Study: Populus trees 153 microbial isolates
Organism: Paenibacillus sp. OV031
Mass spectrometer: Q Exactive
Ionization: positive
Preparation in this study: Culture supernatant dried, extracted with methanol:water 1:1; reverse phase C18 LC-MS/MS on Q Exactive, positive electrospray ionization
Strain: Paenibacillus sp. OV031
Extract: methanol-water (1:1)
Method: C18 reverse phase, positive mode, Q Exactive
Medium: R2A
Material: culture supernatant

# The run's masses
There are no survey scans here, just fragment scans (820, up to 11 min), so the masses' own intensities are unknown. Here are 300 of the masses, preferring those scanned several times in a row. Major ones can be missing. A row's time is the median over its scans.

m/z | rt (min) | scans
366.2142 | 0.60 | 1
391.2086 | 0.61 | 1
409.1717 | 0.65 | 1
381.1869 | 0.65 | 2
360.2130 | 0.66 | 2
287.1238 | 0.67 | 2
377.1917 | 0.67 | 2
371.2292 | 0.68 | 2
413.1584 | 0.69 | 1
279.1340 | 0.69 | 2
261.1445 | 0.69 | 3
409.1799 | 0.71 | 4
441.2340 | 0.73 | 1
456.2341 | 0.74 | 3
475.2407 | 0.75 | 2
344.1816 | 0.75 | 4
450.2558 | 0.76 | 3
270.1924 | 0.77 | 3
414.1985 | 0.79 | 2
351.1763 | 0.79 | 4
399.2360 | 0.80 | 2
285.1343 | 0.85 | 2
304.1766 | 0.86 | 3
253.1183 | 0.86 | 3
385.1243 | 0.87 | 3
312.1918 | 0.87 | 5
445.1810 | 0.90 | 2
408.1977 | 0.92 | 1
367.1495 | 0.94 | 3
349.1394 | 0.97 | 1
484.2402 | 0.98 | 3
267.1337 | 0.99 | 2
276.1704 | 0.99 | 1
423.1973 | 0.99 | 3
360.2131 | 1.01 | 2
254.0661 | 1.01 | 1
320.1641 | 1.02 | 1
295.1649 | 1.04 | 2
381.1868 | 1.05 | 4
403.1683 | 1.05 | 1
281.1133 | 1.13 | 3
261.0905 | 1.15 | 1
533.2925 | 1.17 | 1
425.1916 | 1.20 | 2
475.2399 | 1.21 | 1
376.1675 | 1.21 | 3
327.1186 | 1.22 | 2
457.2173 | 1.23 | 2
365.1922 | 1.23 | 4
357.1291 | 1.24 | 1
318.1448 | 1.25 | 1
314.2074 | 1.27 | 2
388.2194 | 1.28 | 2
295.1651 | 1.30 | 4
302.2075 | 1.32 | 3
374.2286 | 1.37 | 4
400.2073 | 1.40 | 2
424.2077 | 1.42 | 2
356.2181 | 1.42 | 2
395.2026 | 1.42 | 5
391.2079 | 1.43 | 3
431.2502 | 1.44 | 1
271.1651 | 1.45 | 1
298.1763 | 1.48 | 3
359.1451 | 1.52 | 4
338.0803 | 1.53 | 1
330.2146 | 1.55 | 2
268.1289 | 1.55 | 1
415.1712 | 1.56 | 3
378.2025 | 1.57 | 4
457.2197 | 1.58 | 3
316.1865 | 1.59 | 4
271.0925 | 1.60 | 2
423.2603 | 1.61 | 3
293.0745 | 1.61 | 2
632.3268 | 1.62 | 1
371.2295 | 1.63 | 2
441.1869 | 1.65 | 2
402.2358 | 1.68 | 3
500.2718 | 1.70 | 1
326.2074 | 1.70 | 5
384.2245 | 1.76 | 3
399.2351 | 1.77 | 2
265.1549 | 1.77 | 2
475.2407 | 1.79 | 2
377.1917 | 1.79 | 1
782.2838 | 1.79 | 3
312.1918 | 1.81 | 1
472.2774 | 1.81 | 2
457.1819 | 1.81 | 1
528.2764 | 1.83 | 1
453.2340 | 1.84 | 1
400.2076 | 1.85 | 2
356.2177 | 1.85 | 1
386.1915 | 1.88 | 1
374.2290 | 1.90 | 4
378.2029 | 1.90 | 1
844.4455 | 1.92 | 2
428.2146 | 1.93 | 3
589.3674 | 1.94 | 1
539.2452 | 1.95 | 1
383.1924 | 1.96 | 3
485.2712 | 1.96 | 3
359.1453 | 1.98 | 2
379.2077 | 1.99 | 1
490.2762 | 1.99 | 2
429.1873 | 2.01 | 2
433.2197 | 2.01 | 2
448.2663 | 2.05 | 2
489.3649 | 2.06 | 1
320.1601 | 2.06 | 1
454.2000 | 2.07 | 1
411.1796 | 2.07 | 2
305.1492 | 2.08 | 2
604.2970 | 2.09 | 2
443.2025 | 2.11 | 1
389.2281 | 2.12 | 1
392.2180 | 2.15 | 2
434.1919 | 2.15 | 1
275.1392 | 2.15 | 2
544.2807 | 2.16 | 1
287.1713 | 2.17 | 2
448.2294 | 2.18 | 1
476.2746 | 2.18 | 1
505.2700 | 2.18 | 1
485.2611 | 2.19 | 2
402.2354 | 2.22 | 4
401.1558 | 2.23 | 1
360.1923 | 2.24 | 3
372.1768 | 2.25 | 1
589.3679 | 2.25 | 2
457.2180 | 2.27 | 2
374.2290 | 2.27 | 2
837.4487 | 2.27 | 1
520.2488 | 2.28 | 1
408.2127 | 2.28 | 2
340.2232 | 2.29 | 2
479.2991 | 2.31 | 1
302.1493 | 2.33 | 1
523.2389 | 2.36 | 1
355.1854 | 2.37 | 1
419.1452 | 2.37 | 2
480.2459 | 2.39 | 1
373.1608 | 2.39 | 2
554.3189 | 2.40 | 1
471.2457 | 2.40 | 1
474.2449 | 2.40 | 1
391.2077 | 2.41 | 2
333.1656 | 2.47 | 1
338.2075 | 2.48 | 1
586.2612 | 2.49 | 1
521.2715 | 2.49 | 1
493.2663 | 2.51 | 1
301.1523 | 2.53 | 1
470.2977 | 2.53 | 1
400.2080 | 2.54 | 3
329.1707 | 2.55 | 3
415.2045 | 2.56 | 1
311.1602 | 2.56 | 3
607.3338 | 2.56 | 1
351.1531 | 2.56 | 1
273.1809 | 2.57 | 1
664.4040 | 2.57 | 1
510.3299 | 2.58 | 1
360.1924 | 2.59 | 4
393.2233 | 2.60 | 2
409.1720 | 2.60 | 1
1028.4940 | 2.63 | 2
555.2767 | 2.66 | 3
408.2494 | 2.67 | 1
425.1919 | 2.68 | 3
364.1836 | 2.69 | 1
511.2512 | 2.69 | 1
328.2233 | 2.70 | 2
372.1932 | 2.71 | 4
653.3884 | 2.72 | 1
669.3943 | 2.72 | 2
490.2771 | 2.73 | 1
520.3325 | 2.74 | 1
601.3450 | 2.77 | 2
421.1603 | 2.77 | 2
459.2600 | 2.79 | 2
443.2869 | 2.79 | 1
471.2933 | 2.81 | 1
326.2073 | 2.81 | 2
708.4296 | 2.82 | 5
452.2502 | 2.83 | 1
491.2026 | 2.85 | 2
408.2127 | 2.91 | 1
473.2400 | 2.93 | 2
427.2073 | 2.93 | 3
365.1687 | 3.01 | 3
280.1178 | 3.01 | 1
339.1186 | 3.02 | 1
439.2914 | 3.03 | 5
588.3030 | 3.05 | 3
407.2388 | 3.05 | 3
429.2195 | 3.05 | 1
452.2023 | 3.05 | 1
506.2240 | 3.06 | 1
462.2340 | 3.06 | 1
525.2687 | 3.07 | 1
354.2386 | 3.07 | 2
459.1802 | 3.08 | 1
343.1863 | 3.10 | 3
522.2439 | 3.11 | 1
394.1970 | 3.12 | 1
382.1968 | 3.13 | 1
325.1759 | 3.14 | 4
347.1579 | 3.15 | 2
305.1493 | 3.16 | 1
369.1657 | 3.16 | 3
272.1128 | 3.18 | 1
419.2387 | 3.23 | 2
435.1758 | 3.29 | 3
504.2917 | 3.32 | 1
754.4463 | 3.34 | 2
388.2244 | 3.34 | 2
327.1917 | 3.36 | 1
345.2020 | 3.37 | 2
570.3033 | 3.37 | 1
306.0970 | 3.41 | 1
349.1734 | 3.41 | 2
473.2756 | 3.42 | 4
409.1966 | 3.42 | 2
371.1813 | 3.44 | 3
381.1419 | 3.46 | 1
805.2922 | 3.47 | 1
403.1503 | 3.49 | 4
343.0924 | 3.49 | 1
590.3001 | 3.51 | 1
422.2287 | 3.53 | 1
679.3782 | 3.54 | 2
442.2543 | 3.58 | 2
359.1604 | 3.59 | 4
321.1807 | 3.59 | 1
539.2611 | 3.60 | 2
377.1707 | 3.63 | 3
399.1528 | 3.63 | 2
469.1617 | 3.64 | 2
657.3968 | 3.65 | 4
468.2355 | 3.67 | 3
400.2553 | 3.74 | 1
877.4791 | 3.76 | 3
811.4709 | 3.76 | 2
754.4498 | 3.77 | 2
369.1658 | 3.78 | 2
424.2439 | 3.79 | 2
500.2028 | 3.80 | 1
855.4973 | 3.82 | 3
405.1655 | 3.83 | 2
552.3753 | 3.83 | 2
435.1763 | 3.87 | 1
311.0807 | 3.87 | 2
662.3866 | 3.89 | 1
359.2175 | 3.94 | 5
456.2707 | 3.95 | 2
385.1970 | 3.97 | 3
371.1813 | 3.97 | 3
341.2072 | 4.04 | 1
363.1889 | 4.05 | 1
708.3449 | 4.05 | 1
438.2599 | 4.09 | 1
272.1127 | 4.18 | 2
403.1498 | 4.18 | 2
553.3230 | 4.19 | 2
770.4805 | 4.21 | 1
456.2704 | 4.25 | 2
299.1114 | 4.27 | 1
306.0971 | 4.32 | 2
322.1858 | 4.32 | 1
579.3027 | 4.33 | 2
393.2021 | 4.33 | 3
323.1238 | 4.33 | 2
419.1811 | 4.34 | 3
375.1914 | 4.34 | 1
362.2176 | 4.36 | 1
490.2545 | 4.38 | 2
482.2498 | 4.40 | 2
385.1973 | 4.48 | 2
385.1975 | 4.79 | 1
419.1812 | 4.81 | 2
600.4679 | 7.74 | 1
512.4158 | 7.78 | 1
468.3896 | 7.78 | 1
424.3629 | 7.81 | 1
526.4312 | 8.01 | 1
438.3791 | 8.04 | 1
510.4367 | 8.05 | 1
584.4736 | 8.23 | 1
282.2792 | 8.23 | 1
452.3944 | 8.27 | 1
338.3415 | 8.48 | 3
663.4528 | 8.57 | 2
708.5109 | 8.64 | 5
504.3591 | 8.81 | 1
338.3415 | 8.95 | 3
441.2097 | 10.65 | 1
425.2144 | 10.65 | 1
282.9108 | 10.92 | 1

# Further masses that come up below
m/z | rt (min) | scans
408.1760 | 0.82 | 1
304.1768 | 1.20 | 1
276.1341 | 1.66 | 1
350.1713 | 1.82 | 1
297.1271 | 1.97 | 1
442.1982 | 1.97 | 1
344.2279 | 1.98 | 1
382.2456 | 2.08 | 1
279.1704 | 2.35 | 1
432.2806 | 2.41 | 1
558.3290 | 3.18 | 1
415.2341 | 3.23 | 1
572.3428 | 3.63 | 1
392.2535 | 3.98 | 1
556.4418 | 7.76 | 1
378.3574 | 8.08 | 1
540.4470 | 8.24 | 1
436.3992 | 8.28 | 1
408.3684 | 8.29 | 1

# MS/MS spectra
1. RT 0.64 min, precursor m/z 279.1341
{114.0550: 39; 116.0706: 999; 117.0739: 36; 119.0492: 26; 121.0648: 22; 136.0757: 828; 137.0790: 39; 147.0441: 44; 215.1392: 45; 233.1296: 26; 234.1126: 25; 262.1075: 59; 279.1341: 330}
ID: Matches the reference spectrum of tyrosyl-proline. Formula C14H18N2O4, ion [M+H]+, structure O=C(C(N)Cc1ccc(O)cc1)N1CCCC1C(=O)O. Isomers are not excluded. Belongs to Organic acids and derivatives / Carboxylic acids and derivatives.
Peak formulas, by exact mass: 279.1341: C14H19N2O4+ (precursor); 262.1075: C14H16NO4+ loss of NH3; 234.1126: C13H16NO3+ loss of CH3NO; 147.0441: C9H7O2+; 136.0757: C8H10NO+ tyrosine immonium; 121.0648: C8H9O+; 119.0492: C8H7O+; 116.0706: C5H10NO2+ (piece *N1CCCC1C(=O)O); 114.0550: C5H8NO2+ (piece *N1CCCC1C(=O)O)

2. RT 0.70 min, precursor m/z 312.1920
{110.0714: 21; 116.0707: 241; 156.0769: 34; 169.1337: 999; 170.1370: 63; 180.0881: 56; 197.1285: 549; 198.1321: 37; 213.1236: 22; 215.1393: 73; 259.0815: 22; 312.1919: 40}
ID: [M+H]+ of C15H25N3O4; a weak lead is Pro-Val-Pro, CC(C)C(NC(=O)C1CCCN1)C(=O)N1CCCC1C(=O)O or something close to it. Likely class: Carboxylic acids and derivatives.
Structure candidates for C15H25N3O4 [M+H]+, most likely first: Pro-Val-Pro, CC(C)C(NC(=O)C1CCCN1)C(=O)N1CCCC1C(=O)O, p=0.42; Val-pro-pro, CC(C)C(N)C(=O)N1CCCC1C(=O)N1CCCC1C(=O)O, p=0.11; none of these, p=0.47
Peak formulas, by exact mass: 312.1919: C15H26N3O4+ (precursor); 215.1393: C10H19N2O3+ loss of C5H7NO; 197.1285: C10H17N2O2+; 169.1337: C9H17N2O+; 116.0707: C5H10NO2+

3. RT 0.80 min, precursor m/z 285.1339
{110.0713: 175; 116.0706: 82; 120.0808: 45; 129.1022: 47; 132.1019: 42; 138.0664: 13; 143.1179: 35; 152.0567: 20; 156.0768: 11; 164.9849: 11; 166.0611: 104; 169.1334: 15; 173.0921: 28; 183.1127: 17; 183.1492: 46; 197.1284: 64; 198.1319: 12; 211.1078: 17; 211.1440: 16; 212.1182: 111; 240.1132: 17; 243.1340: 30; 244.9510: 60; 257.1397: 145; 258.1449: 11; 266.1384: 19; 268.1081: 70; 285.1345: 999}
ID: [M+H]+ of C15H16N4O2; a weak lead is CYCLO(-HIS-PHE), O=C1NC(Cc2cnc[nH]2)C(=O)NC1Cc1ccccc1 or something close to it. Likely class: Carboxylic acids and derivatives.
Peak formulas, by exact mass: 285.1345: C15H17N4O2+ (precursor); 268.1081: C15H14N3O2+ loss of NH3; 257.1397: C14H17N4O+ loss of CO; 240.1132: C14H14N3O+ loss of CH3NO; 212.1182: C13H14N3+ loss of C2H3NO2; 166.0611: C7H8N3O2+; 156.0768: C6H10N3O2+; 138.0664: C6H8N3O+; 116.0706: C5H10NO2+; 110.0713: C5H8N3+

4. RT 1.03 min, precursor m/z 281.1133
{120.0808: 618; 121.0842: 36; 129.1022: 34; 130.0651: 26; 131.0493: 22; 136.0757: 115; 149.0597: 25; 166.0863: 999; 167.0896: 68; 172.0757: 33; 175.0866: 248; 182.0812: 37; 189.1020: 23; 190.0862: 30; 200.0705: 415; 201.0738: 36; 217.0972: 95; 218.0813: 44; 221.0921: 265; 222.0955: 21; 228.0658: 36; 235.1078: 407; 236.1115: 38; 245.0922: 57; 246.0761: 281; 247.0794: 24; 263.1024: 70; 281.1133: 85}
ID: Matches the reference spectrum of Asp-Phe. Formula C13H16N2O5, ion [M+H]+, structure OC(=O)CC(N)C(=O)NC(Cc1ccccc1)C(=O)O. Class: Organic acids and derivatives > Carboxylic acids and derivatives.
Peak formulas, by exact mass: 281.1133: C13H17N2O5+ (precursor); 263.1024: C13H15N2O4+ loss of H2O; 246.0761: C13H12NO4+ loss of H2O + NH3; 245.0922: C13H13N2O3+ loss of 2 H2O; 235.1078: C12H15N2O3+ loss of CH2O2; 228.0658: C13H10NO3+ loss of 2 H2O + NH3; 221.0921: C11H13N2O3+ (piece *C(N)C(=O)NC(Cc1ccccc1)C(=O)O); 218.0813: C12H12NO3+ loss of CH5NO2; 217.0972: C12H13N2O2+ loss of CH2O2 + H2O; 200.0705: C12H10NO2+; 190.0862: C11H12NO2+ loss of C2H5NO3; 189.1020: C11H13N2O+ loss of C2H4O4; 175.0866: C10H11N2O+; 172.0757: C11H10NO+; 166.0863: C9H12NO2+ (piece *NC(Cc1ccccc1)C(=O)O); 149.0597: C9H9O2+ (piece *C(Cc1ccccc1)C(=O)O); 131.0493: C9H7O+; 130.0651: C9H8N+

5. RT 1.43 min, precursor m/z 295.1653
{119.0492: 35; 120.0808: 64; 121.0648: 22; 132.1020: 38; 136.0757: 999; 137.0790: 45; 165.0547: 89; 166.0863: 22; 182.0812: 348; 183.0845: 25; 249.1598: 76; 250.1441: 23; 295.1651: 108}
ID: Tentative: H-Tyr-Leu-OH (C15H22N2O4, [M+H]+), c1cc(O)ccc1CC(N)C(=O)NC(CC(C)C)C(=O)O, or a close isomer. Ambiguous: H-Tyr-Ile-OH (CCC(C)C(NC(=O)C(N)Cc1ccc(O)cc1)C(=O)O) fits too. Compound class: Organic acids and derivatives / Carboxylic acids and derivatives.
Peak formulas, by exact mass: 295.1651: C15H23N2O4+ (precursor); 250.1441: C14H20NO3+ loss of CH3NO; 249.1598: C14H21N2O2+ loss of CH2O2; 166.0863: C9H12NO2+; 136.0757: C8H10NO+; 132.1020: C6H14NO2+; 121.0648: C8H9O+; 119.0492: C8H7O+

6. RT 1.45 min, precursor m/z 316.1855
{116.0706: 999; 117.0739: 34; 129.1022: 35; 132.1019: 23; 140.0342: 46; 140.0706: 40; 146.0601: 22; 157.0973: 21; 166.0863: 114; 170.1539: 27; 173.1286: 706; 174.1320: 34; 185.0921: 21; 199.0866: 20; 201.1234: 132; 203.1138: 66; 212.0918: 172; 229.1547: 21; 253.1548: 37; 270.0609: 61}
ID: [M+H]+ of C14H25N3O5; a weak lead is Leu-Ser-Pro, CC(C)CC(N)C(=O)NC(CO)C(=O)N1CCCC1C(=O)O or something close to it. Likely class: Carboxylic acids and derivatives.
Peak formulas, by exact mass: 212.0918: C10H14NO4+; 201.1234: C9H17N2O3+; 173.1286: C8H17N2O2+; 166.0863: C9H12NO2+; 140.0342: C6H6NO3+; 116.0706: C5H10NO2+

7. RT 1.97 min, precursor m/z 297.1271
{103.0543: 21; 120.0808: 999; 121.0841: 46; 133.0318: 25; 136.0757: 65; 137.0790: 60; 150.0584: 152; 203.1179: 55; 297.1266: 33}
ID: [M+H]+, C14H20N2O3S, CSCCC(NC(=O)C(N)Cc1ccccc1)C(=O)O, H-Phe-Met-OH [level 2]. Belongs to Organic acids and derivatives > Carboxylic acids and derivatives.
Peak formulas, by exact mass: 297.1266: C14H21N2O3S+ (precursor); 203.1179: C12H15N2O+ loss of C2H6O2S; 150.0584: C5H12NO2S+ (piece *NC(CCSC)C(=O)O); 136.0757: C8H10NO+; 133.0318: C5H9O2S+ (piece *C(CCSC)C(=O)O); 103.0543: C8H7+

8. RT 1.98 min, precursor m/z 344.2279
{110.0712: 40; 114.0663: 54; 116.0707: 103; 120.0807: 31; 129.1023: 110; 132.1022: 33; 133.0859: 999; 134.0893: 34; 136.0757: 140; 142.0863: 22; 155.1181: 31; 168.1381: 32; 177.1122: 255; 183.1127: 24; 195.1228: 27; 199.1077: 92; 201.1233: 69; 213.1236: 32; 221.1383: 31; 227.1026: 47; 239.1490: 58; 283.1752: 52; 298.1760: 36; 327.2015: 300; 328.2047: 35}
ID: [M+NH4]+ of C14H30O8, probably heptaethylene glycol, OCCOCCOCCOCCOCCOCCOCCO. Likely class: Organooxygen compounds.
Structure candidates for C14H30O8 [M+NH4]+, most likely first: heptaethylene glycol, OCCOCCOCCOCCOCCOCCOCCO, p=0.78; none of these, p=0.22
Peak formulas, by exact mass: 327.2015: C14H31O8+ loss of NH3; 283.1752: C12H27O7+ (piece *OCCOCCOCCOCCOCCOCCO); 239.1490: C10H23O6+ (piece *OCCOCCOCCOCCOCCO); 177.1122: C8H17O4+ (piece *CCOCCOCCOCCO); 133.0859: C6H13O3+ (piece *CCOCCOCCO)

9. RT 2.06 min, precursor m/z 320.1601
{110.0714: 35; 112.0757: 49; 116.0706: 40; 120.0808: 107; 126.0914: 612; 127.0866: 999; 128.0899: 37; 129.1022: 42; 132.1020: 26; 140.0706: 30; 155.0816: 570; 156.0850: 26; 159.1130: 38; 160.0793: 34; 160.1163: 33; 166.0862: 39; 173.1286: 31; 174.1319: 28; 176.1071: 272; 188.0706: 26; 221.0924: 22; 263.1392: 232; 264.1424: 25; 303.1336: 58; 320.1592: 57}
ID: Likely Gly-Pro-Phe, NCC(=O)N1CCCC1C(=O)NC(Cc1ccccc1)C(=O)O or a close isomer (C16H21N3O4, [M+H]+). Likely class: Polypeptides.
Peak formulas, by exact mass: 320.1592: C16H22N3O4+ (precursor); 303.1336: C16H19N2O4+ loss of NH3; 263.1392: C14H19N2O3+ loss of C2H3NO; 176.1071: C11H14NO+; 155.0816: C7H11N2O2+; 127.0866: C6H11N2O+; 126.0914: C7H12NO+; 116.0706: C5H10NO2+; 112.0757: C6H10NO+

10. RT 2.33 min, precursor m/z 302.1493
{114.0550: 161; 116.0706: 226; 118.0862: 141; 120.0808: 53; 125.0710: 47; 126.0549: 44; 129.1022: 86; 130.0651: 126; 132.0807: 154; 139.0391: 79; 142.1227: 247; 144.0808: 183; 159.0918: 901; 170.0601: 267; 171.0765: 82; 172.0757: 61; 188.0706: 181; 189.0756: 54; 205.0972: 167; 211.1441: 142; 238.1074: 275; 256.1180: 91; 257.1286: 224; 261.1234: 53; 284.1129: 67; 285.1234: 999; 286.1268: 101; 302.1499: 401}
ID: [M+H]+ of C16H19N3O3; a weak lead is trp-pro, NC(Cc1c[nH]c2ccccc12)C(=O)N1CCCC1C(=O)O or something close to it. Likely class: Carboxylic acids and derivatives.
Peak formulas, by exact mass: 302.1499: C16H20N3O3+ (precursor); 285.1234: C16H17N2O3+ loss of NH3; 261.1234: C14H17N2O3+ loss of C2H3N; 257.1286: C15H17N2O2+ loss of CH3NO; 205.0972: C11H13N2O2+ loss of C5H7NO; 188.0706: C11H10NO2+; 172.0757: C11H10NO+; 171.0765: C7H11N2O3+; 170.0601: C11H8NO+; 159.0918: C10H11N2+; 144.0808: C10H10N+; 142.1227: C8H16NO+; 139.0391: C7H7O3+; 132.0807: C9H10N+; 130.0651: C9H8N+; 126.0549: C6H8NO2+; 125.0710: C6H9N2O+; 118.0862: C5H12NO2+; 116.0706: C5H10NO2+; 114.0550: C5H8NO2+

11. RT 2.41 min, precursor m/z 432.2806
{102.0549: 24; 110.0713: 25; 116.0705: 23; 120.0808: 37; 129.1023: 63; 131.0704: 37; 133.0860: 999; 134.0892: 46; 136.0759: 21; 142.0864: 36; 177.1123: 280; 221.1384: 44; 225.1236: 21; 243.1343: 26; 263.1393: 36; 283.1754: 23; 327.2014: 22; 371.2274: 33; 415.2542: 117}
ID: [M+NH4]+ of C18H38O10, probably Nonaethylene glycol, OCCOCCOCCOCCOCCOCCOCCOCCOCCO. Likely class: Organooxygen compounds.
Structure candidates for C18H38O10 [M+NH4]+, most likely first: Nonaethylene glycol, OCCOCCOCCOCCOCCOCCOCCOCCOCCO, p=0.89; none of these, p=0.11
Peak formulas, by exact mass: 415.2542: C18H39O10+ loss of NH3; 221.1384: C10H21O5+ (piece *CCOCCOCCOCCOCCO); 177.1123: C8H17O4+ (piece *CCOCCOCCOCCO); 133.0860: C6H13O3+ (piece *CCOCCOCCO)

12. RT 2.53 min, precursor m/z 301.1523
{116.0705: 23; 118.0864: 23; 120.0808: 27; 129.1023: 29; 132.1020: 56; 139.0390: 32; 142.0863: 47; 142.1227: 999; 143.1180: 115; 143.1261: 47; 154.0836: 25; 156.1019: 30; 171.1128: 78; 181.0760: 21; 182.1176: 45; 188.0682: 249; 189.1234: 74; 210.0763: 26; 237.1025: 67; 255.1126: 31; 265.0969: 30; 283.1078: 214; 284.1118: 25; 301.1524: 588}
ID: [M+Na]+ of C15H22N2O3; a weak lead is H-Phe-Leu-OH, CC(C)CC(NC(=O)C(N)Cc1ccccc1)C(=O)O or something close to it. Likely class: Carboxylic acids and derivatives.
Peak formulas, by exact mass: 301.1524: C15H22N2NaO3+ (precursor); 189.1234: C8H17N2O3+; 188.0682: C9H11NNaO2+; 182.1176: C10H16NO2+; 171.1128: C8H15N2O2+; 143.1180: C7H15N2O+; 142.1227: C8H16NO+; 142.0863: C7H12NO2+; 132.1020: C6H14NO2+

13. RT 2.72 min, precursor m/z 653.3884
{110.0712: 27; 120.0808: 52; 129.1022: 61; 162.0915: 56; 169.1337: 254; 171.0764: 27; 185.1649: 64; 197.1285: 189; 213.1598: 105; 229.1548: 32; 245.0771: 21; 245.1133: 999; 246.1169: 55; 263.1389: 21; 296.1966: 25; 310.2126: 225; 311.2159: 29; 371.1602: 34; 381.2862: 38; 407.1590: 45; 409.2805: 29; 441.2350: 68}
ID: [M+H]+ of C31H52N6O9; a weak lead is CC(C)CC(NC(=O)C(N)C(C)C)C(=O)N1CCCC1C(=O)NC(C(=O)N1CCCC1C(=O)NC(CCC(=O)O)C(=O)O)C(C)C or something close to it.
Peak formulas, by exact mass: 441.2350: C20H33N4O7+; 310.2126: C16H28N3O3+; 245.1133: C10H17N2O5+; 213.1598: C11H21N2O2+; 197.1285: C10H17N2O2+; 185.1649: C10H21N2O+; 169.1337: C9H17N2O+; 162.0915: C10H12NO+

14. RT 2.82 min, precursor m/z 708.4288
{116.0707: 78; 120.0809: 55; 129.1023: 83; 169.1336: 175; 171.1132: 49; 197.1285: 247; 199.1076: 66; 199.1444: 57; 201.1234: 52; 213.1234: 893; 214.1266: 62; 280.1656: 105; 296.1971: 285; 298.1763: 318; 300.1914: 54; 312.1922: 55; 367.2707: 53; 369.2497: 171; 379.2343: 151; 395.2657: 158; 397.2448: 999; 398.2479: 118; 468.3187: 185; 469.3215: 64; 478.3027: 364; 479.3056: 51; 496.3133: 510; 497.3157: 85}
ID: Likely CC(C)C(NC(=O)C(NC(=O)C1CCCN1C(=O)C(N)C(C)O)C(C)C)C(=O)NC(C(=O)N1CCCC1C(=O)N1CCCC1C(=O)O)C(C)C or a close isomer (C34H57N7O9, [M+H]+). Likely class: Polypeptides.
Peak formulas, by exact mass: 496.3133: C24H42N5O6+; 300.1914: C14H26N3O4+; 298.1763: C14H24N3O4+; 296.1971: C15H26N3O3+; 280.1656: C14H22N3O3+; 213.1234: C10H17N2O3+; 201.1234: C9H17N2O3+; 199.1444: C10H19N2O2+; 199.1076: C9H15N2O3+; 197.1285: C10H17N2O2+; 171.1132: C8H15N2O2+; 169.1336: C9H17N2O+; 116.0707: C5H10NO2+

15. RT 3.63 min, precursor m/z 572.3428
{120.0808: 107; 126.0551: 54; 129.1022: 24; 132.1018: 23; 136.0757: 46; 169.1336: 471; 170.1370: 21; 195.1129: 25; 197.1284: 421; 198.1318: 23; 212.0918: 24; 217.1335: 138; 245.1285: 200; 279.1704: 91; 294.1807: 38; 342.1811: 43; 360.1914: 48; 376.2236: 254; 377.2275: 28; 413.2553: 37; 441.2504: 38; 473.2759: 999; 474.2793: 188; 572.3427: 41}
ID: [M+H]+ of C30H45N5O6; a weak lead is CC(C)CC(NC(=O)C(Cc1ccccc1)NC(=O)C1CCCN1C(=O)C1CCCN1C(=O)C(N)C(C)C)C(=O)O or something close to it. Likely class: Polypeptides.
Peak formulas, by exact mass: 572.3427: C30H46N5O6+ (precursor); 473.2759: C25H37N4O5+ loss of C5H9NO; 376.2236: C20H30N3O4+; 360.1914: C19H26N3O4+; 342.1811: C19H24N3O3+; 279.1704: C15H23N2O3+; 245.1285: C14H17N2O2+; 217.1335: C13H17N2O+; 197.1284: C10H17N2O2+; 169.1336: C9H17N2O+; 136.0757: C8H10NO+; 126.0551: C6H8NO2+

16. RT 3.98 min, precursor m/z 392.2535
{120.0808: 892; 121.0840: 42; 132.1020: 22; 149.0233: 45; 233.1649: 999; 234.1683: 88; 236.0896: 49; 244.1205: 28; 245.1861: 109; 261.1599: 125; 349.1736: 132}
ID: [M+H]+ of C21H33N3O4; a weak lead is Phe-Leu-Leu, CC(C)CC(NC(=O)C(CC(C)C)NC(=O)C(N)Cc1ccccc1)C(=O)O or something close to it. Likely class: Polypeptides.
Structure candidates for C21H33N3O4 [M+H]+, most likely first: Phe-Leu-Leu, CC(C)CC(NC(=O)C(CC(C)C)NC(=O)C(N)Cc1ccccc1)C(=O)O, p=0.34; Phe-Leu-Ile, CCC(C)C(NC(=O)C(CC(C)C)NC(=O)C(N)Cc1ccccc1)C(=O)O, p=0.14; Phe-Ile-Leu, CCC(C)C(NC(=O)C(N)Cc1ccccc1)C(=O)NC(CC(C)C)C(=O)O, p=0.08; Phe-Ile-Ile, CCC(C)C(NC(=O)C(NC(=O)C(N)Cc1ccccc1)C(C)CC)C(=O)O, p=0.05; none of these, p=0.39
Peak formulas, by exact mass: 261.1599: C15H21N2O2+; 245.1861: C12H25N2O3+; 233.1649: C14H21N2O+; 149.0233: C8H5O3+

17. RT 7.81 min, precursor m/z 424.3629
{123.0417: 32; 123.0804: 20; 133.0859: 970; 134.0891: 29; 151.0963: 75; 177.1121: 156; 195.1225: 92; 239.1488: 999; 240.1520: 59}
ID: Likely Laureth-5, CCCCCCCCCCCCOCCOCCOCCOCCOCCO or a close isomer (C22H46O6, [M+NH4]+). Likely class: Organooxygen compounds.
Structure candidates for C22H46O6 [M+NH4]+, most likely first: Laureth-5, CCCCCCCCCCCCOCCOCCOCCOCCOCCO, p=0.44; CCCCCCCCCCC(C)OCCOCCOCCOCCOCCO, p=0.17; CCCCCCCCCC(CC)OCCOCCOCCOCCOCCO, p=0.04; CCCCCCCC(CCCC)OCCOCCOCCOCCOCCO, p=0.03; none of these, p=0.32
Peak formulas, by exact mass: 239.1488: C10H23O6+; 195.1225: C8H19O5+; 151.0963: C6H15O4+

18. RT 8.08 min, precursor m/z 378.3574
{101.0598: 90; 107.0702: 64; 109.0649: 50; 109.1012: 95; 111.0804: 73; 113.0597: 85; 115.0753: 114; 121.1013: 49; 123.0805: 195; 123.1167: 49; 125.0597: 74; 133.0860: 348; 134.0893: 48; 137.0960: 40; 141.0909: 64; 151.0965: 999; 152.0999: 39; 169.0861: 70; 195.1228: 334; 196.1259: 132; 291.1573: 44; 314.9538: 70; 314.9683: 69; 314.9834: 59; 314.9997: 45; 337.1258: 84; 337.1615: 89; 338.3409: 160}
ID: [M+NH4]+ of C21H44O4; a weak lead is 2-[2-(2-pentadecoxyethoxy)ethoxy]ethanol, CCCCCCCCCCCCCCCOCCOCCOCCO or something close to it.
Peak formulas, by exact mass: 151.0965: C6H15O4+; 141.0909: C8H13O2+; 137.0960: C9H13O+; 123.1167: C9H15+; 123.0805: C8H11O+; 121.1013: C9H13+; 115.0753: C6H11O2+; 113.0597: C6H9O2+; 111.0804: C7H11O+; 109.1012: C8H13+; 109.0649: C7H9O+; 107.0702: C4H11O3+; 101.0598: C5H9O2+

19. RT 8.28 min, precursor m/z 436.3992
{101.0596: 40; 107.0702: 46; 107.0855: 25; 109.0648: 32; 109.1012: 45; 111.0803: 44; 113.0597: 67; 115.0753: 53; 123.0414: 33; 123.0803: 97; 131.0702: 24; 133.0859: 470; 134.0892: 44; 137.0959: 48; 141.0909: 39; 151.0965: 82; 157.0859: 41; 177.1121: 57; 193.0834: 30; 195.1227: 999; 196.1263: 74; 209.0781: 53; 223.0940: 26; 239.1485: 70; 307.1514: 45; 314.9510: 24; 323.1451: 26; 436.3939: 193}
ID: [M+NH4]+ of C24H50O5; a weak lead is 2-[2-[2-(2-hexadecoxyethoxy)ethoxy]ethoxy]ethanol, CCCCCCCCCCCCCCCCOCCOCCOCCOCCO or something close to it. Likely class: Organooxygen compounds.
Peak formulas, by exact mass: 195.1227: C8H19O5+; 157.0859: C8H13O3+; 151.0965: C6H15O4+; 137.0959: C9H13O+; 123.0803: C8H11O+; 115.0753: C6H11O2+; 113.0597: C6H9O2+; 111.0803: C7H11O+; 109.1012: C8H13+; 107.0702: C4H11O3+; 101.0596: C5H9O2+

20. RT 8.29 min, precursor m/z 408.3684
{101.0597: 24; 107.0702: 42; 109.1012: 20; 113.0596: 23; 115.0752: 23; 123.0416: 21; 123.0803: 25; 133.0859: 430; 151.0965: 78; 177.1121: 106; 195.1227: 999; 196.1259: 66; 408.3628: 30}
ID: [M+NH4]+ of C22H46O5; a weak lead is 2-[2-[2-(2-tetradecoxyethoxy)ethoxy]ethoxy]ethanol, CCCCCCCCCCCCCCOCCOCCOCCOCCO or something close to it. Likely class: Organooxygen compounds.
Peak formulas, by exact mass: 195.1227: C8H19O5+; 151.0965: C6H15O4+; 107.0702: C4H11O3+

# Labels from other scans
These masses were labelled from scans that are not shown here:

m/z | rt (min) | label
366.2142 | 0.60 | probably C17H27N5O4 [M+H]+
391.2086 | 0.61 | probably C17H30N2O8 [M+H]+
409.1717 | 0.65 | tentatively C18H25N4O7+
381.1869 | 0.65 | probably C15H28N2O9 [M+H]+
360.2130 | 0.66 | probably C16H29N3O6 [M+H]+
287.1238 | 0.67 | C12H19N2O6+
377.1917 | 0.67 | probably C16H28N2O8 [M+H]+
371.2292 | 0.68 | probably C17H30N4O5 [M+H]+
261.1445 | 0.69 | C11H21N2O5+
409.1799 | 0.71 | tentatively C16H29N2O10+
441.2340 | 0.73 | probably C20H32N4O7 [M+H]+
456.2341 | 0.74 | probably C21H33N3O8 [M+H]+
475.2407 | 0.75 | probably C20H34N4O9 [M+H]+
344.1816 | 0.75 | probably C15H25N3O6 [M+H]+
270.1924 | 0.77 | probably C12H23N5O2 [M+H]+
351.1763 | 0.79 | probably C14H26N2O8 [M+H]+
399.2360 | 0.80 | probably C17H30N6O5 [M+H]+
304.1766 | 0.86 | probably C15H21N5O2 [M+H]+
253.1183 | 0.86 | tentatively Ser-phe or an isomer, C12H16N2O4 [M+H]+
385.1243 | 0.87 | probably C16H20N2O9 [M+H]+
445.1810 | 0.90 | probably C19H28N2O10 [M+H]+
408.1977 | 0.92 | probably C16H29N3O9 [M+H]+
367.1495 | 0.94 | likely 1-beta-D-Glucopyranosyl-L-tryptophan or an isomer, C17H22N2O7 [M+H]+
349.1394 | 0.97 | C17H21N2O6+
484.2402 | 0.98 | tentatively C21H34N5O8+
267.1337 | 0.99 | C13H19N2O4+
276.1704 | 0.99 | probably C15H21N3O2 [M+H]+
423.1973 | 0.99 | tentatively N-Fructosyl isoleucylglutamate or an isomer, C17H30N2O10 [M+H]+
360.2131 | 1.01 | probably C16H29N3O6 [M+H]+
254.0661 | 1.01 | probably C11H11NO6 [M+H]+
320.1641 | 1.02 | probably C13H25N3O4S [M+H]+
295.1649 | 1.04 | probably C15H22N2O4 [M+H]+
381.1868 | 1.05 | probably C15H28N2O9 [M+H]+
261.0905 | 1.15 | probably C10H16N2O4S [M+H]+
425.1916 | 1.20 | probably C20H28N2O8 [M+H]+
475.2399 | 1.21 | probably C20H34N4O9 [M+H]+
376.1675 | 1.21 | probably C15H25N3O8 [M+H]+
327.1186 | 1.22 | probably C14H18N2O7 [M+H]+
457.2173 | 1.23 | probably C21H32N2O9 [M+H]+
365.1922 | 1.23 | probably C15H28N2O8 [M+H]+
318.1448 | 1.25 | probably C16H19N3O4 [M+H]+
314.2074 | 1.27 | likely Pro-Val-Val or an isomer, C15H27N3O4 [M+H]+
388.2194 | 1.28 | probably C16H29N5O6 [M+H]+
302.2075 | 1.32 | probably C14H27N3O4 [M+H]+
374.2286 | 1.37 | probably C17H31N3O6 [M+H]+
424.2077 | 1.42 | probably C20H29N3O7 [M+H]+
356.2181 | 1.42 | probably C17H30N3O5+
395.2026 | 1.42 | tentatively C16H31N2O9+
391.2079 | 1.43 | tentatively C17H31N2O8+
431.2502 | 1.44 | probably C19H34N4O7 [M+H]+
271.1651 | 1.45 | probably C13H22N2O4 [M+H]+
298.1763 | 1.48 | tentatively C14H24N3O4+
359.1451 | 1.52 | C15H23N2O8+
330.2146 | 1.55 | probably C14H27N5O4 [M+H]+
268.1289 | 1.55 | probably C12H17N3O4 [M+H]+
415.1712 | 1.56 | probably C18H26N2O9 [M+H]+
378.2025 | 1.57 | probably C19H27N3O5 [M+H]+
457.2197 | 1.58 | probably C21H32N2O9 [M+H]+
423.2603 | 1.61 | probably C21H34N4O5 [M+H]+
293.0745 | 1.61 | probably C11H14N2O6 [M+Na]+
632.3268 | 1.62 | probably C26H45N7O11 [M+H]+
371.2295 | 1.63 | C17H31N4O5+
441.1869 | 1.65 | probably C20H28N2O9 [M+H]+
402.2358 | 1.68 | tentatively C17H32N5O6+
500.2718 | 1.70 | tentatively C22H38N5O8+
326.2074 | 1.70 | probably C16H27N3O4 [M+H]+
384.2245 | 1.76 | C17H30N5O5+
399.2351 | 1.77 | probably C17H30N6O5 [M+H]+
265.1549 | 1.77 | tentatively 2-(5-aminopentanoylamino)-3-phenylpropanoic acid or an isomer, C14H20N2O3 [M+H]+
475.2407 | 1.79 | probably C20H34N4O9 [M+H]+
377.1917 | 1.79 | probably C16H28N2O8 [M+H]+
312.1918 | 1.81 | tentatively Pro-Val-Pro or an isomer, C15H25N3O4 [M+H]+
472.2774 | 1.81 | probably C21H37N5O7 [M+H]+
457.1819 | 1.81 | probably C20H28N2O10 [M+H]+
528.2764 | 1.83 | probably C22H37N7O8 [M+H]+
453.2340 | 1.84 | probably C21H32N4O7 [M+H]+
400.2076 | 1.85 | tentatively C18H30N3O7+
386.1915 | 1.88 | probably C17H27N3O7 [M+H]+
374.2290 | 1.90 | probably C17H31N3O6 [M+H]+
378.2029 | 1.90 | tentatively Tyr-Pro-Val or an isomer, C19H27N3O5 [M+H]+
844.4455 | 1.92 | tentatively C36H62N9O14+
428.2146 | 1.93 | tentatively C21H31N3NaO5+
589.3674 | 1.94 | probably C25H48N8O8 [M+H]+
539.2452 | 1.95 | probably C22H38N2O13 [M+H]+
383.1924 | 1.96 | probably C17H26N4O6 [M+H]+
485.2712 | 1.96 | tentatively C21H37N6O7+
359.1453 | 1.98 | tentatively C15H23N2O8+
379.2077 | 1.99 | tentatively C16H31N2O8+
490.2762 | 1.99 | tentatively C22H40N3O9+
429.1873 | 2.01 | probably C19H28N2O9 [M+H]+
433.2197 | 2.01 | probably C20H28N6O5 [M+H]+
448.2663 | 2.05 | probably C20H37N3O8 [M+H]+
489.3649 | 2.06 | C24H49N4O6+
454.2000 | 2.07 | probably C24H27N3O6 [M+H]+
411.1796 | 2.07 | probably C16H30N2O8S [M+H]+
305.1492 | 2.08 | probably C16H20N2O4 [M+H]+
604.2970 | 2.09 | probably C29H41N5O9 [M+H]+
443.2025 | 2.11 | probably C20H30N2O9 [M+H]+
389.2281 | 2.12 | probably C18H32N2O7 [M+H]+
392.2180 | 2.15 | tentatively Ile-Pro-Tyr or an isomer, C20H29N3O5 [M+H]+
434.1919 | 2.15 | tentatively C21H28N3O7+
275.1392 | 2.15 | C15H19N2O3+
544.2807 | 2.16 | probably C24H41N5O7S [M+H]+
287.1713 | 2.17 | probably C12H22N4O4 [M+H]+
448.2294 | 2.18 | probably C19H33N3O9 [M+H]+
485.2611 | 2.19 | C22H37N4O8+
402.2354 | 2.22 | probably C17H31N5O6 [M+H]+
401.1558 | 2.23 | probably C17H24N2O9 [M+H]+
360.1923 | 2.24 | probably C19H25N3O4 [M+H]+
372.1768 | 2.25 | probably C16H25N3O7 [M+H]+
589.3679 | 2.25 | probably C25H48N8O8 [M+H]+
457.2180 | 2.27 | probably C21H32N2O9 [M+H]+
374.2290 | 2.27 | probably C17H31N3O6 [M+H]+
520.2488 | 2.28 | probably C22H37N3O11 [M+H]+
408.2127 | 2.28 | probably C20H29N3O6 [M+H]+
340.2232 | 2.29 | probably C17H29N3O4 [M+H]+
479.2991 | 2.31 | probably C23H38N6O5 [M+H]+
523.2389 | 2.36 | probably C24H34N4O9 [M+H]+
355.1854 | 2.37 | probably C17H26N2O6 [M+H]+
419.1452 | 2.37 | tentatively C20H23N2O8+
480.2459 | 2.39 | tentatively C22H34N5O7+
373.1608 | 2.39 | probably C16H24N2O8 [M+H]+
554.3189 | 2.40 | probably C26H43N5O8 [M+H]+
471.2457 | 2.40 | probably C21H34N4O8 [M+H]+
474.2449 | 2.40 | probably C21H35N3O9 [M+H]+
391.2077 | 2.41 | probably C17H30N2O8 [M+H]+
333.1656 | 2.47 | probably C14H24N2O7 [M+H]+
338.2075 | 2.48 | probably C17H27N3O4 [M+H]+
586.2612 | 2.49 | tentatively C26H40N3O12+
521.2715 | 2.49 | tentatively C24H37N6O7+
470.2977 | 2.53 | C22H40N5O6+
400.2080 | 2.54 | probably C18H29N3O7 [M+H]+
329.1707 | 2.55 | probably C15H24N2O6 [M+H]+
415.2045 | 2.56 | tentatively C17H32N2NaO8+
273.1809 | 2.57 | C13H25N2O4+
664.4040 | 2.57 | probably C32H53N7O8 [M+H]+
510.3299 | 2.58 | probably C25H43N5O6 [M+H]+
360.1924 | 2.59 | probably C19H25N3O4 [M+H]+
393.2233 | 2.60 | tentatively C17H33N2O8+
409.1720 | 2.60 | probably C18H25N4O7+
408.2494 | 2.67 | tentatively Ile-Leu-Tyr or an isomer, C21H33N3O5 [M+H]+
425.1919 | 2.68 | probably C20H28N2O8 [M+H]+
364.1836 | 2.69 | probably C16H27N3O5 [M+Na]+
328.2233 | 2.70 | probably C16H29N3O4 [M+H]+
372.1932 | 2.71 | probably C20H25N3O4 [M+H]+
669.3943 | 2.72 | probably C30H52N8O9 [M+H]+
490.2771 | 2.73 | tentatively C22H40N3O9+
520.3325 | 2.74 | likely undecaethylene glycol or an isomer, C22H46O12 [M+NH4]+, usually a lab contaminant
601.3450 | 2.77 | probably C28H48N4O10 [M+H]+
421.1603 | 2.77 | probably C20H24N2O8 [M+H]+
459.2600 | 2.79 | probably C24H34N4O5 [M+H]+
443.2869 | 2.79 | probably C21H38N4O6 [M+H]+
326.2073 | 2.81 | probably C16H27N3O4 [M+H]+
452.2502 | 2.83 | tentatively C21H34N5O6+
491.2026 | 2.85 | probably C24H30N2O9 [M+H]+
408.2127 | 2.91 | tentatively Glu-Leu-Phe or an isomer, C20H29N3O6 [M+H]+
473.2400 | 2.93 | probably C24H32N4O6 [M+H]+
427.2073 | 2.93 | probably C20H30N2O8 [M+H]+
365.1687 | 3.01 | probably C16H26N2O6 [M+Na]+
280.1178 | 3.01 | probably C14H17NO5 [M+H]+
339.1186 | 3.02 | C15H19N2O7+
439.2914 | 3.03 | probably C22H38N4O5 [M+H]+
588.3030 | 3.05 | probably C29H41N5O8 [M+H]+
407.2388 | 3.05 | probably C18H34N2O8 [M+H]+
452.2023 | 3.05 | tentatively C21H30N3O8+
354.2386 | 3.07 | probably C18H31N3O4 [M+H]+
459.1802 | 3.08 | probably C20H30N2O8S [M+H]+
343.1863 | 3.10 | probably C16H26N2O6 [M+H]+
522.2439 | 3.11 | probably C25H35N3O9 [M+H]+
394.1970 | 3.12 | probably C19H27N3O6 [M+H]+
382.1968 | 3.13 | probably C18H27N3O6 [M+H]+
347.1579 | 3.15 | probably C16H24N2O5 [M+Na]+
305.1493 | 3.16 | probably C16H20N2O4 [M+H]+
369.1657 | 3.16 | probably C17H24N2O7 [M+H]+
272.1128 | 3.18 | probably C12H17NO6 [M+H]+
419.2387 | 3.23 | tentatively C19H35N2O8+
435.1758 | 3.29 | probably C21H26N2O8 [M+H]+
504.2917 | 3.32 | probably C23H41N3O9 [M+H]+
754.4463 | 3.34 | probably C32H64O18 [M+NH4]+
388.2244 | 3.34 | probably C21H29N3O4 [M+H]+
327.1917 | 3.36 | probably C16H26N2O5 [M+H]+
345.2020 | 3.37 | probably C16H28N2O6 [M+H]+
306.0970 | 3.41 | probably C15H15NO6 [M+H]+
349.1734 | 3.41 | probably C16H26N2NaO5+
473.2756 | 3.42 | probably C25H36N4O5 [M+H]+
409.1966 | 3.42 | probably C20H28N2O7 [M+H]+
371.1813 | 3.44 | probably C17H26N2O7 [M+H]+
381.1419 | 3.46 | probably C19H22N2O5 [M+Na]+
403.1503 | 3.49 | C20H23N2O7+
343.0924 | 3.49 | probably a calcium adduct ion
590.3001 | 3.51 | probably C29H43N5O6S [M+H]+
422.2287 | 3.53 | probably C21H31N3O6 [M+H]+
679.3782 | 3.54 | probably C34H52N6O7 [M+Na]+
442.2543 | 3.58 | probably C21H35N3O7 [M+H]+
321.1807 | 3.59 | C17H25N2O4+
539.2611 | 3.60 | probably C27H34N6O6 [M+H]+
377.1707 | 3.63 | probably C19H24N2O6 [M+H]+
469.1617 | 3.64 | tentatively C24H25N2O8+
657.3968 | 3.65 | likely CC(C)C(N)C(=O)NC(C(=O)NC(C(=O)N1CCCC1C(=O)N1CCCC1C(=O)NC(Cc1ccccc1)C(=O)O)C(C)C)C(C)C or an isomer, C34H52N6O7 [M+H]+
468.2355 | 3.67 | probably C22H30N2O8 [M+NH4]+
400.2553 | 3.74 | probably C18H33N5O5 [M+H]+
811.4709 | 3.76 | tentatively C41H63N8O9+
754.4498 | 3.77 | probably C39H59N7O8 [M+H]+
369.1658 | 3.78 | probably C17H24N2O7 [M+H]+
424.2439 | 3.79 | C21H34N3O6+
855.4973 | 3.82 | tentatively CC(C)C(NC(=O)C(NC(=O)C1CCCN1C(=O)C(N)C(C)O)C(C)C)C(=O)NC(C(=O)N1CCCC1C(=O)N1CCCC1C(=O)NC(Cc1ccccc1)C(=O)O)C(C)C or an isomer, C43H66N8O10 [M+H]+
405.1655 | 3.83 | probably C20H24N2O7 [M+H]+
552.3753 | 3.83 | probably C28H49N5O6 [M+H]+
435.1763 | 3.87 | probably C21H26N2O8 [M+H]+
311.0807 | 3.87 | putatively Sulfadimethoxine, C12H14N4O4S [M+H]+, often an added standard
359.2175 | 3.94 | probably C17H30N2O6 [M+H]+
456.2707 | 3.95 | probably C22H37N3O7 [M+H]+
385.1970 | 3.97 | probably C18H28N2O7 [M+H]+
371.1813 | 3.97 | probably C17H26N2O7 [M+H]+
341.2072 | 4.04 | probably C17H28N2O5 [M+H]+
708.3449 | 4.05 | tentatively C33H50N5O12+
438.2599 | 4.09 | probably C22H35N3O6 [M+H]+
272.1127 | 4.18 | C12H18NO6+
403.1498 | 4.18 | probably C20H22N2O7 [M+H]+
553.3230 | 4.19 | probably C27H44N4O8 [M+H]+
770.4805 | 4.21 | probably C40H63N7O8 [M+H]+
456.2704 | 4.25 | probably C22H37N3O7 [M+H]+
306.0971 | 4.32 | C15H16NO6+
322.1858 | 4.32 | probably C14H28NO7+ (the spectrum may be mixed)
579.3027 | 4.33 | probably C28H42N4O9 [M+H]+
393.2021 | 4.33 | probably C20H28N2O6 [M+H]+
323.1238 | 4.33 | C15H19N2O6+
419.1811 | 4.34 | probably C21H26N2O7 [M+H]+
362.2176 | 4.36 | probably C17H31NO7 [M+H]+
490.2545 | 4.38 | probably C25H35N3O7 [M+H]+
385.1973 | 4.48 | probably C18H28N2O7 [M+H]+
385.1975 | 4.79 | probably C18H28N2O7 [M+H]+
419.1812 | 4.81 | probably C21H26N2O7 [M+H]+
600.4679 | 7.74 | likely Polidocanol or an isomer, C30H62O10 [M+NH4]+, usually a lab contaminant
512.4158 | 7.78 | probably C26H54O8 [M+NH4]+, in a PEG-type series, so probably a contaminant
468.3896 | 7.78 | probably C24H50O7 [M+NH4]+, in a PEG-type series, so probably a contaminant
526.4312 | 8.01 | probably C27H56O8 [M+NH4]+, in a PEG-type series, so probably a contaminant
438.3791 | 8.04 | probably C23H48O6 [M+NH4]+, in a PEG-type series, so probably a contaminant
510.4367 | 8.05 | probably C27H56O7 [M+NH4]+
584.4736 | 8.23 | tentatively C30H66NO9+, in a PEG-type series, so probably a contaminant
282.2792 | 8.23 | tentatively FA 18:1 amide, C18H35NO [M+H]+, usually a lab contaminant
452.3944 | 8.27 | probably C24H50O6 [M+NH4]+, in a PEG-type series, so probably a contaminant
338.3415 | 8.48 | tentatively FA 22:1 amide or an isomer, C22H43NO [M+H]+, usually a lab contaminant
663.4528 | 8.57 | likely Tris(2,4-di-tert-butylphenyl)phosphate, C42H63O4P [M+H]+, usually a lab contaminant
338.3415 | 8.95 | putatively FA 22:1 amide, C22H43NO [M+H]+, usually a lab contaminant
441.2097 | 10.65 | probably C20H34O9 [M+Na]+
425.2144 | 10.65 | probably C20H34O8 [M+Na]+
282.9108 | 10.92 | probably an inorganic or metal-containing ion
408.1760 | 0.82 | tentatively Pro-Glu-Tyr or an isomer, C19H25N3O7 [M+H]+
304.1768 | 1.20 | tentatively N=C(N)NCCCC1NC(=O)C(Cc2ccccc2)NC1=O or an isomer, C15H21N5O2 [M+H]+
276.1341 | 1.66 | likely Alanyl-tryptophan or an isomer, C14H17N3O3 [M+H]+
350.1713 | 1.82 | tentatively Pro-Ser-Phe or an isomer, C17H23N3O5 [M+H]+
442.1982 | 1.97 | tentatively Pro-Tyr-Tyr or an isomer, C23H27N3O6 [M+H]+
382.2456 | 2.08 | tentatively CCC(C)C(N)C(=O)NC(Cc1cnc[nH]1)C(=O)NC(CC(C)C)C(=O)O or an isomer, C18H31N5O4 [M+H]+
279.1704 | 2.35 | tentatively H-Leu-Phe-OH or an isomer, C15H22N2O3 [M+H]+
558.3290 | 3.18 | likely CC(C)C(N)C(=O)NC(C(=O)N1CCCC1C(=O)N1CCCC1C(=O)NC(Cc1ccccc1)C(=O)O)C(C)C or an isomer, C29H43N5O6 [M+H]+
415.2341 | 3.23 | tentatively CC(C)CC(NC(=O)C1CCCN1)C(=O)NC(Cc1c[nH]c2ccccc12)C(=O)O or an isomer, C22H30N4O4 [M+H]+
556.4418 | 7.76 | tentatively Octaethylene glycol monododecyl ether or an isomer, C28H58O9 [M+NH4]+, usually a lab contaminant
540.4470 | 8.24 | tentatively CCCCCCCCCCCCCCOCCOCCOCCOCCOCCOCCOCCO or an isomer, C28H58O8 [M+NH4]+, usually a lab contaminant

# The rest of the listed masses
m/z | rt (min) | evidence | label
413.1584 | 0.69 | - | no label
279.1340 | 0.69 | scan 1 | putatively tyrosyl-proline, C14H18N2O4 [M+H]+
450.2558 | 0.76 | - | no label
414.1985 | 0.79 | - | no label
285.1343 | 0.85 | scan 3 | tentatively CYCLO(-HIS-PHE) or an isomer, C15H16N4O2 [M+H]+
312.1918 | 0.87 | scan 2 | tentatively Pro-Val-Pro or an isomer, C15H25N3O4 [M+H]+
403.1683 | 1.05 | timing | probably [M+Na]+ of the molecule that gives 381.1868 (C15H28N2O9)
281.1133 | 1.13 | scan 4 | putatively Asp-Phe, C13H16N2O5 [M+H]+
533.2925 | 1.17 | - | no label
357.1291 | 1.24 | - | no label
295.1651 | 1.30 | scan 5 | tentatively H-Tyr-Leu-OH or an isomer, C15H22N2O4 [M+H]+
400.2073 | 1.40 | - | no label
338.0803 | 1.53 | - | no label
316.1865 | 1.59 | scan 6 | tentatively Leu-Ser-Pro or an isomer, C14H25N3O5 [M+H]+
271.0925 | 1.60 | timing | probably [M+H]+ of the molecule that gives 293.0745 (C11H14N2O6)
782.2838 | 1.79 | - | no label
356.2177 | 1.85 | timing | probably [M+H-H2O]+ of the molecule that gives 374.2290 (C17H31N3O6)
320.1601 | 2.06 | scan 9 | likely Gly-Pro-Phe or an isomer, C16H21N3O4 [M+H]+
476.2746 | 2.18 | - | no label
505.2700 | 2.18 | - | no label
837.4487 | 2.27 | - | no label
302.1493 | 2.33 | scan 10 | tentatively trp-pro or an isomer, C16H19N3O3 [M+H]+
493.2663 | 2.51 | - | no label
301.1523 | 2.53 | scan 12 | tentatively H-Phe-Leu-OH or an isomer, C15H22N2O3 [M+Na]+
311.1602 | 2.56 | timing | probably [M+H-H2O]+ of the molecule that gives 329.1707 (C15H24N2O6)
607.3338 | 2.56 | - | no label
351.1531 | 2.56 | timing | probably [M+Na]+ of the molecule that gives 329.1707 (C15H24N2O6)
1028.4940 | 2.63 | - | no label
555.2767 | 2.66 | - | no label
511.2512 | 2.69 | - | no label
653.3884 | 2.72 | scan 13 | tentatively CC(C)CC(NC(=O)C(N)C(C)C)C(=O)N1CCCC1C(=O)NC(C(=O)N1CCCC1C(=O)NC(CCC(=O)O)C(=O)O)C(C)C or an isomer, C31H52N6O9 [M+H]+
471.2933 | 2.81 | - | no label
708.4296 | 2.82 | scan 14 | likely CC(C)C(NC(=O)C(NC(=O)C1CCCN1C(=O)C(N)C(C)O)C(C)C)C(=O)NC(C(=O)N1CCCC1C(=O)N1CCCC1C(=O)O)C(C)C or an isomer, C34H57N7O9 [M+H]+
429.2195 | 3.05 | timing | probably [M+Na]+ of the molecule that gives 407.2388 (C18H34N2O8)
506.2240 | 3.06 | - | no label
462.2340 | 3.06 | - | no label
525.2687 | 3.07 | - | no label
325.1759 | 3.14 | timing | probably [M+H-H2O]+ of the molecule that gives 343.1863 (C16H26N2O6)
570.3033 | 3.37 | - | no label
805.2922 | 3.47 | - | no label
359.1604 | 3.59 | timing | probably [M+H-H2O]+ of the molecule that gives 377.1707 (C19H24N2O6)
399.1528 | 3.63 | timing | probably [M+Na]+ of the molecule that gives 377.1707 (C19H24N2O6)
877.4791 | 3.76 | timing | probably [M+Na]+ of the molecule that gives 855.4973 (C43H66N8O10)
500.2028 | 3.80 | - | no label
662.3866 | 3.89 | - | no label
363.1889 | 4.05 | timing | probably [M+Na]+ of the molecule that gives 341.2072 (C17H28N2O5)
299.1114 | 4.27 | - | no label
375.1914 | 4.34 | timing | probably [M+H-H2O]+ of the molecule that gives 393.2021 (C20H28N2O6)
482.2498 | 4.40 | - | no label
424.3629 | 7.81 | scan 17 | likely Laureth-5 or an isomer, C22H46O6 [M+NH4]+, usually a lab contaminant
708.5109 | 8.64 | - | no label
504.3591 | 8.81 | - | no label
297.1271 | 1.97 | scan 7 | putatively H-Phe-Met-OH, C14H20N2O3S [M+H]+
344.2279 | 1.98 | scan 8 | likely heptaethylene glycol, C14H30O8 [M+NH4]+, usually a lab contaminant
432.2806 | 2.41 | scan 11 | likely Nonaethylene glycol, C18H38O10 [M+NH4]+, usually a lab contaminant
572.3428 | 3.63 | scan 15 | tentatively CC(C)CC(NC(=O)C(Cc1ccccc1)NC(=O)C1CCCN1C(=O)C1CCCN1C(=O)C(N)C(C)C)C(=O)O or an isomer, C30H45N5O6 [M+H]+
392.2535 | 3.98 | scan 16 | tentatively Phe-Leu-Leu or an isomer, C21H33N3O4 [M+H]+
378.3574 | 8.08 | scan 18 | tentatively 2-[2-(2-pentadecoxyethoxy)ethoxy]ethanol or an isomer, C21H44O4 [M+NH4]+, usually a lab contaminant
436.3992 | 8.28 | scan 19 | tentatively 2-[2-[2-(2-hexadecoxyethoxy)ethoxy]ethoxy]ethanol or an isomer, C24H50O5 [M+NH4]+, usually a lab contaminant
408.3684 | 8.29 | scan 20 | tentatively 2-[2-[2-(2-tetradecoxyethoxy)ethoxy]ethoxy]ethanol or an isomer, C22H46O5 [M+NH4]+, usually a lab contaminant

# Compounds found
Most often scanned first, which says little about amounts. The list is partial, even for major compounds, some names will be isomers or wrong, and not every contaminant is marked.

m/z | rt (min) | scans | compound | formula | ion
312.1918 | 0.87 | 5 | tentatively Pro-Val-Pro or an isomer | C15H25N3O4 | [M+H]+
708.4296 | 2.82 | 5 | likely CC(C)C(NC(=O)C(NC(=O)C1CCCN1C(=O)C(N)C(C)O)C(C)C)C(=O)NC(C(=O)N1CCCC1C(=O)N1CCCC1C(=O)O)C(C)C or an isomer | C34H57N7O9 | [M+H]+
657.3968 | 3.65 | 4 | likely CC(C)C(N)C(=O)NC(C(=O)NC(C(=O)N1CCCC1C(=O)N1CCCC1C(=O)NC(Cc1ccccc1)C(=O)O)C(C)C)C(C)C or an isomer | C34H52N6O7 | [M+H]+
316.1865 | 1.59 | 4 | tentatively Leu-Ser-Pro or an isomer | C14H25N3O5 | [M+H]+
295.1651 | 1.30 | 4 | tentatively H-Tyr-Leu-OH or an isomer | C15H22N2O4 | [M+H]+
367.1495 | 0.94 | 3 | likely 1-beta-D-Glucopyranosyl-L-tryptophan or an isomer | C17H22N2O7 | [M+H]+
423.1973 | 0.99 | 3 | tentatively N-Fructosyl isoleucylglutamate or an isomer | C17H30N2O10 | [M+H]+
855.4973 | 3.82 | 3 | tentatively CC(C)C(NC(=O)C(NC(=O)C1CCCN1C(=O)C(N)C(C)O)C(C)C)C(=O)NC(C(=O)N1CCCC1C(=O)N1CCCC1C(=O)NC(Cc1ccccc1)C(=O)O)C(C)C or an isomer | C43H66N8O10 | [M+H]+
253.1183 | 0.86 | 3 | tentatively Ser-phe or an isomer | C12H16N2O4 | [M+H]+
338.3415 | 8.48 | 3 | tentatively FA 22:1 amide or an isomer, usually a lab contaminant | C22H43NO | [M+H]+
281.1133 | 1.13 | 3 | putatively Asp-Phe | C13H16N2O5 | [M+H]+
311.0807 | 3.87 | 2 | putatively Sulfadimethoxine, often an added standard | C12H14N4O4S | [M+H]+
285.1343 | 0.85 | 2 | tentatively CYCLO(-HIS-PHE) or an isomer | C15H16N4O2 | [M+H]+
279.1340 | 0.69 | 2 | putatively tyrosyl-proline | C14H18N2O4 | [M+H]+
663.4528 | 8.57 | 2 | likely Tris(2,4-di-tert-butylphenyl)phosphate, usually a lab contaminant | C42H63O4P | [M+H]+
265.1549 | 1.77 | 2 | tentatively 2-(5-aminopentanoylamino)-3-phenylpropanoic acid or an isomer | C14H20N2O3 | [M+H]+
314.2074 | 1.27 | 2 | likely Pro-Val-Val or an isomer | C15H27N3O4 | [M+H]+
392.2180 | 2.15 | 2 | tentatively Ile-Pro-Tyr or an isomer | C20H29N3O5 | [M+H]+
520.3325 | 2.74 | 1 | likely undecaethylene glycol or an isomer, usually a lab contaminant | C22H46O12 | [M+NH4]+
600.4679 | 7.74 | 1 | likely Polidocanol or an isomer, usually a lab contaminant | C30H62O10 | [M+NH4]+
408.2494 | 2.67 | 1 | tentatively Ile-Leu-Tyr or an isomer | C21H33N3O5 | [M+H]+
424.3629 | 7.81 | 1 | likely Laureth-5 or an isomer, usually a lab contaminant | C22H46O6 | [M+NH4]+
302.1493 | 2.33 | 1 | tentatively trp-pro or an isomer | C16H19N3O3 | [M+H]+
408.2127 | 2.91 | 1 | tentatively Glu-Leu-Phe or an isomer | C20H29N3O6 | [M+H]+
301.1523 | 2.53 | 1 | tentatively H-Phe-Leu-OH or an isomer | C15H22N2O3 | [M+Na]+
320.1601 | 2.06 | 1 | likely Gly-Pro-Phe or an isomer | C16H21N3O4 | [M+H]+
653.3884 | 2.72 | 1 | tentatively CC(C)CC(NC(=O)C(N)C(C)C)C(=O)N1CCCC1C(=O)NC(C(=O)N1CCCC1C(=O)NC(CCC(=O)O)C(=O)O)C(C)C or an isomer | C31H52N6O9 | [M+H]+
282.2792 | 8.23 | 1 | tentatively FA 18:1 amide, usually a lab contaminant | C18H35NO | [M+H]+
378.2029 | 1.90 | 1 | tentatively Tyr-Pro-Val or an isomer | C19H27N3O5 | [M+H]+
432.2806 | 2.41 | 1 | likely Nonaethylene glycol, usually a lab contaminant | C18H38O10 | [M+NH4]+
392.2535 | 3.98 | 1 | tentatively Phe-Leu-Leu or an isomer | C21H33N3O4 | [M+H]+
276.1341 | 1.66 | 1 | likely Alanyl-tryptophan or an isomer | C14H17N3O3 | [M+H]+
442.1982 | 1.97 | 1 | tentatively Pro-Tyr-Tyr or an isomer | C23H27N3O6 | [M+H]+
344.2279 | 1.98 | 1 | likely heptaethylene glycol, usually a lab contaminant | C14H30O8 | [M+NH4]+
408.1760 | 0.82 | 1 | tentatively Pro-Glu-Tyr or an isomer | C19H25N3O7 | [M+H]+
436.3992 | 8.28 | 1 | tentatively 2-[2-[2-(2-hexadecoxyethoxy)ethoxy]ethoxy]ethanol or an isomer, usually a lab contaminant | C24H50O5 | [M+NH4]+
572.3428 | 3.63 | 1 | tentatively CC(C)CC(NC(=O)C(Cc1ccccc1)NC(=O)C1CCCN1C(=O)C1CCCN1C(=O)C(N)C(C)C)C(=O)O or an isomer | C30H45N5O6 | [M+H]+
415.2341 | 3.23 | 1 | tentatively CC(C)CC(NC(=O)C1CCCN1)C(=O)NC(Cc1c[nH]c2ccccc12)C(=O)O or an isomer | C22H30N4O4 | [M+H]+
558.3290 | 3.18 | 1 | likely CC(C)C(N)C(=O)NC(C(=O)N1CCCC1C(=O)N1CCCC1C(=O)NC(Cc1ccccc1)C(=O)O)C(C)C or an isomer | C29H43N5O6 | [M+H]+
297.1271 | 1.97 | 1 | putatively H-Phe-Met-OH | C14H20N2O3S | [M+H]+
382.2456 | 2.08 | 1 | tentatively CCC(C)C(N)C(=O)NC(Cc1cnc[nH]1)C(=O)NC(CC(C)C)C(=O)O or an isomer | C18H31N5O4 | [M+H]+
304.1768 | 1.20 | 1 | tentatively N=C(N)NCCCC1NC(=O)C(Cc2ccccc2)NC1=O or an isomer | C15H21N5O2 | [M+H]+
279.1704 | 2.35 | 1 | tentatively H-Leu-Phe-OH or an isomer | C15H22N2O3 | [M+H]+
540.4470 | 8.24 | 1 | tentatively CCCCCCCCCCCCCCOCCOCCOCCOCCOCCOCCOCCO or an isomer, usually a lab contaminant | C28H58O8 | [M+NH4]+
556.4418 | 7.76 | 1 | tentatively Octaethylene glycol monododecyl ether or an isomer, usually a lab contaminant | C28H58O9 | [M+NH4]+
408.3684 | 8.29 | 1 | tentatively 2-[2-[2-(2-tetradecoxyethoxy)ethoxy]ethoxy]ethanol or an isomer, usually a lab contaminant | C22H46O5 | [M+NH4]+
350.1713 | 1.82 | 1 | tentatively Pro-Ser-Phe or an isomer | C17H23N3O5 | [M+H]+
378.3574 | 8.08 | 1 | tentatively 2-[2-(2-pentadecoxyethoxy)ethoxy]ethanol or an isomer, usually a lab contaminant | C21H44O4 | [M+NH4]+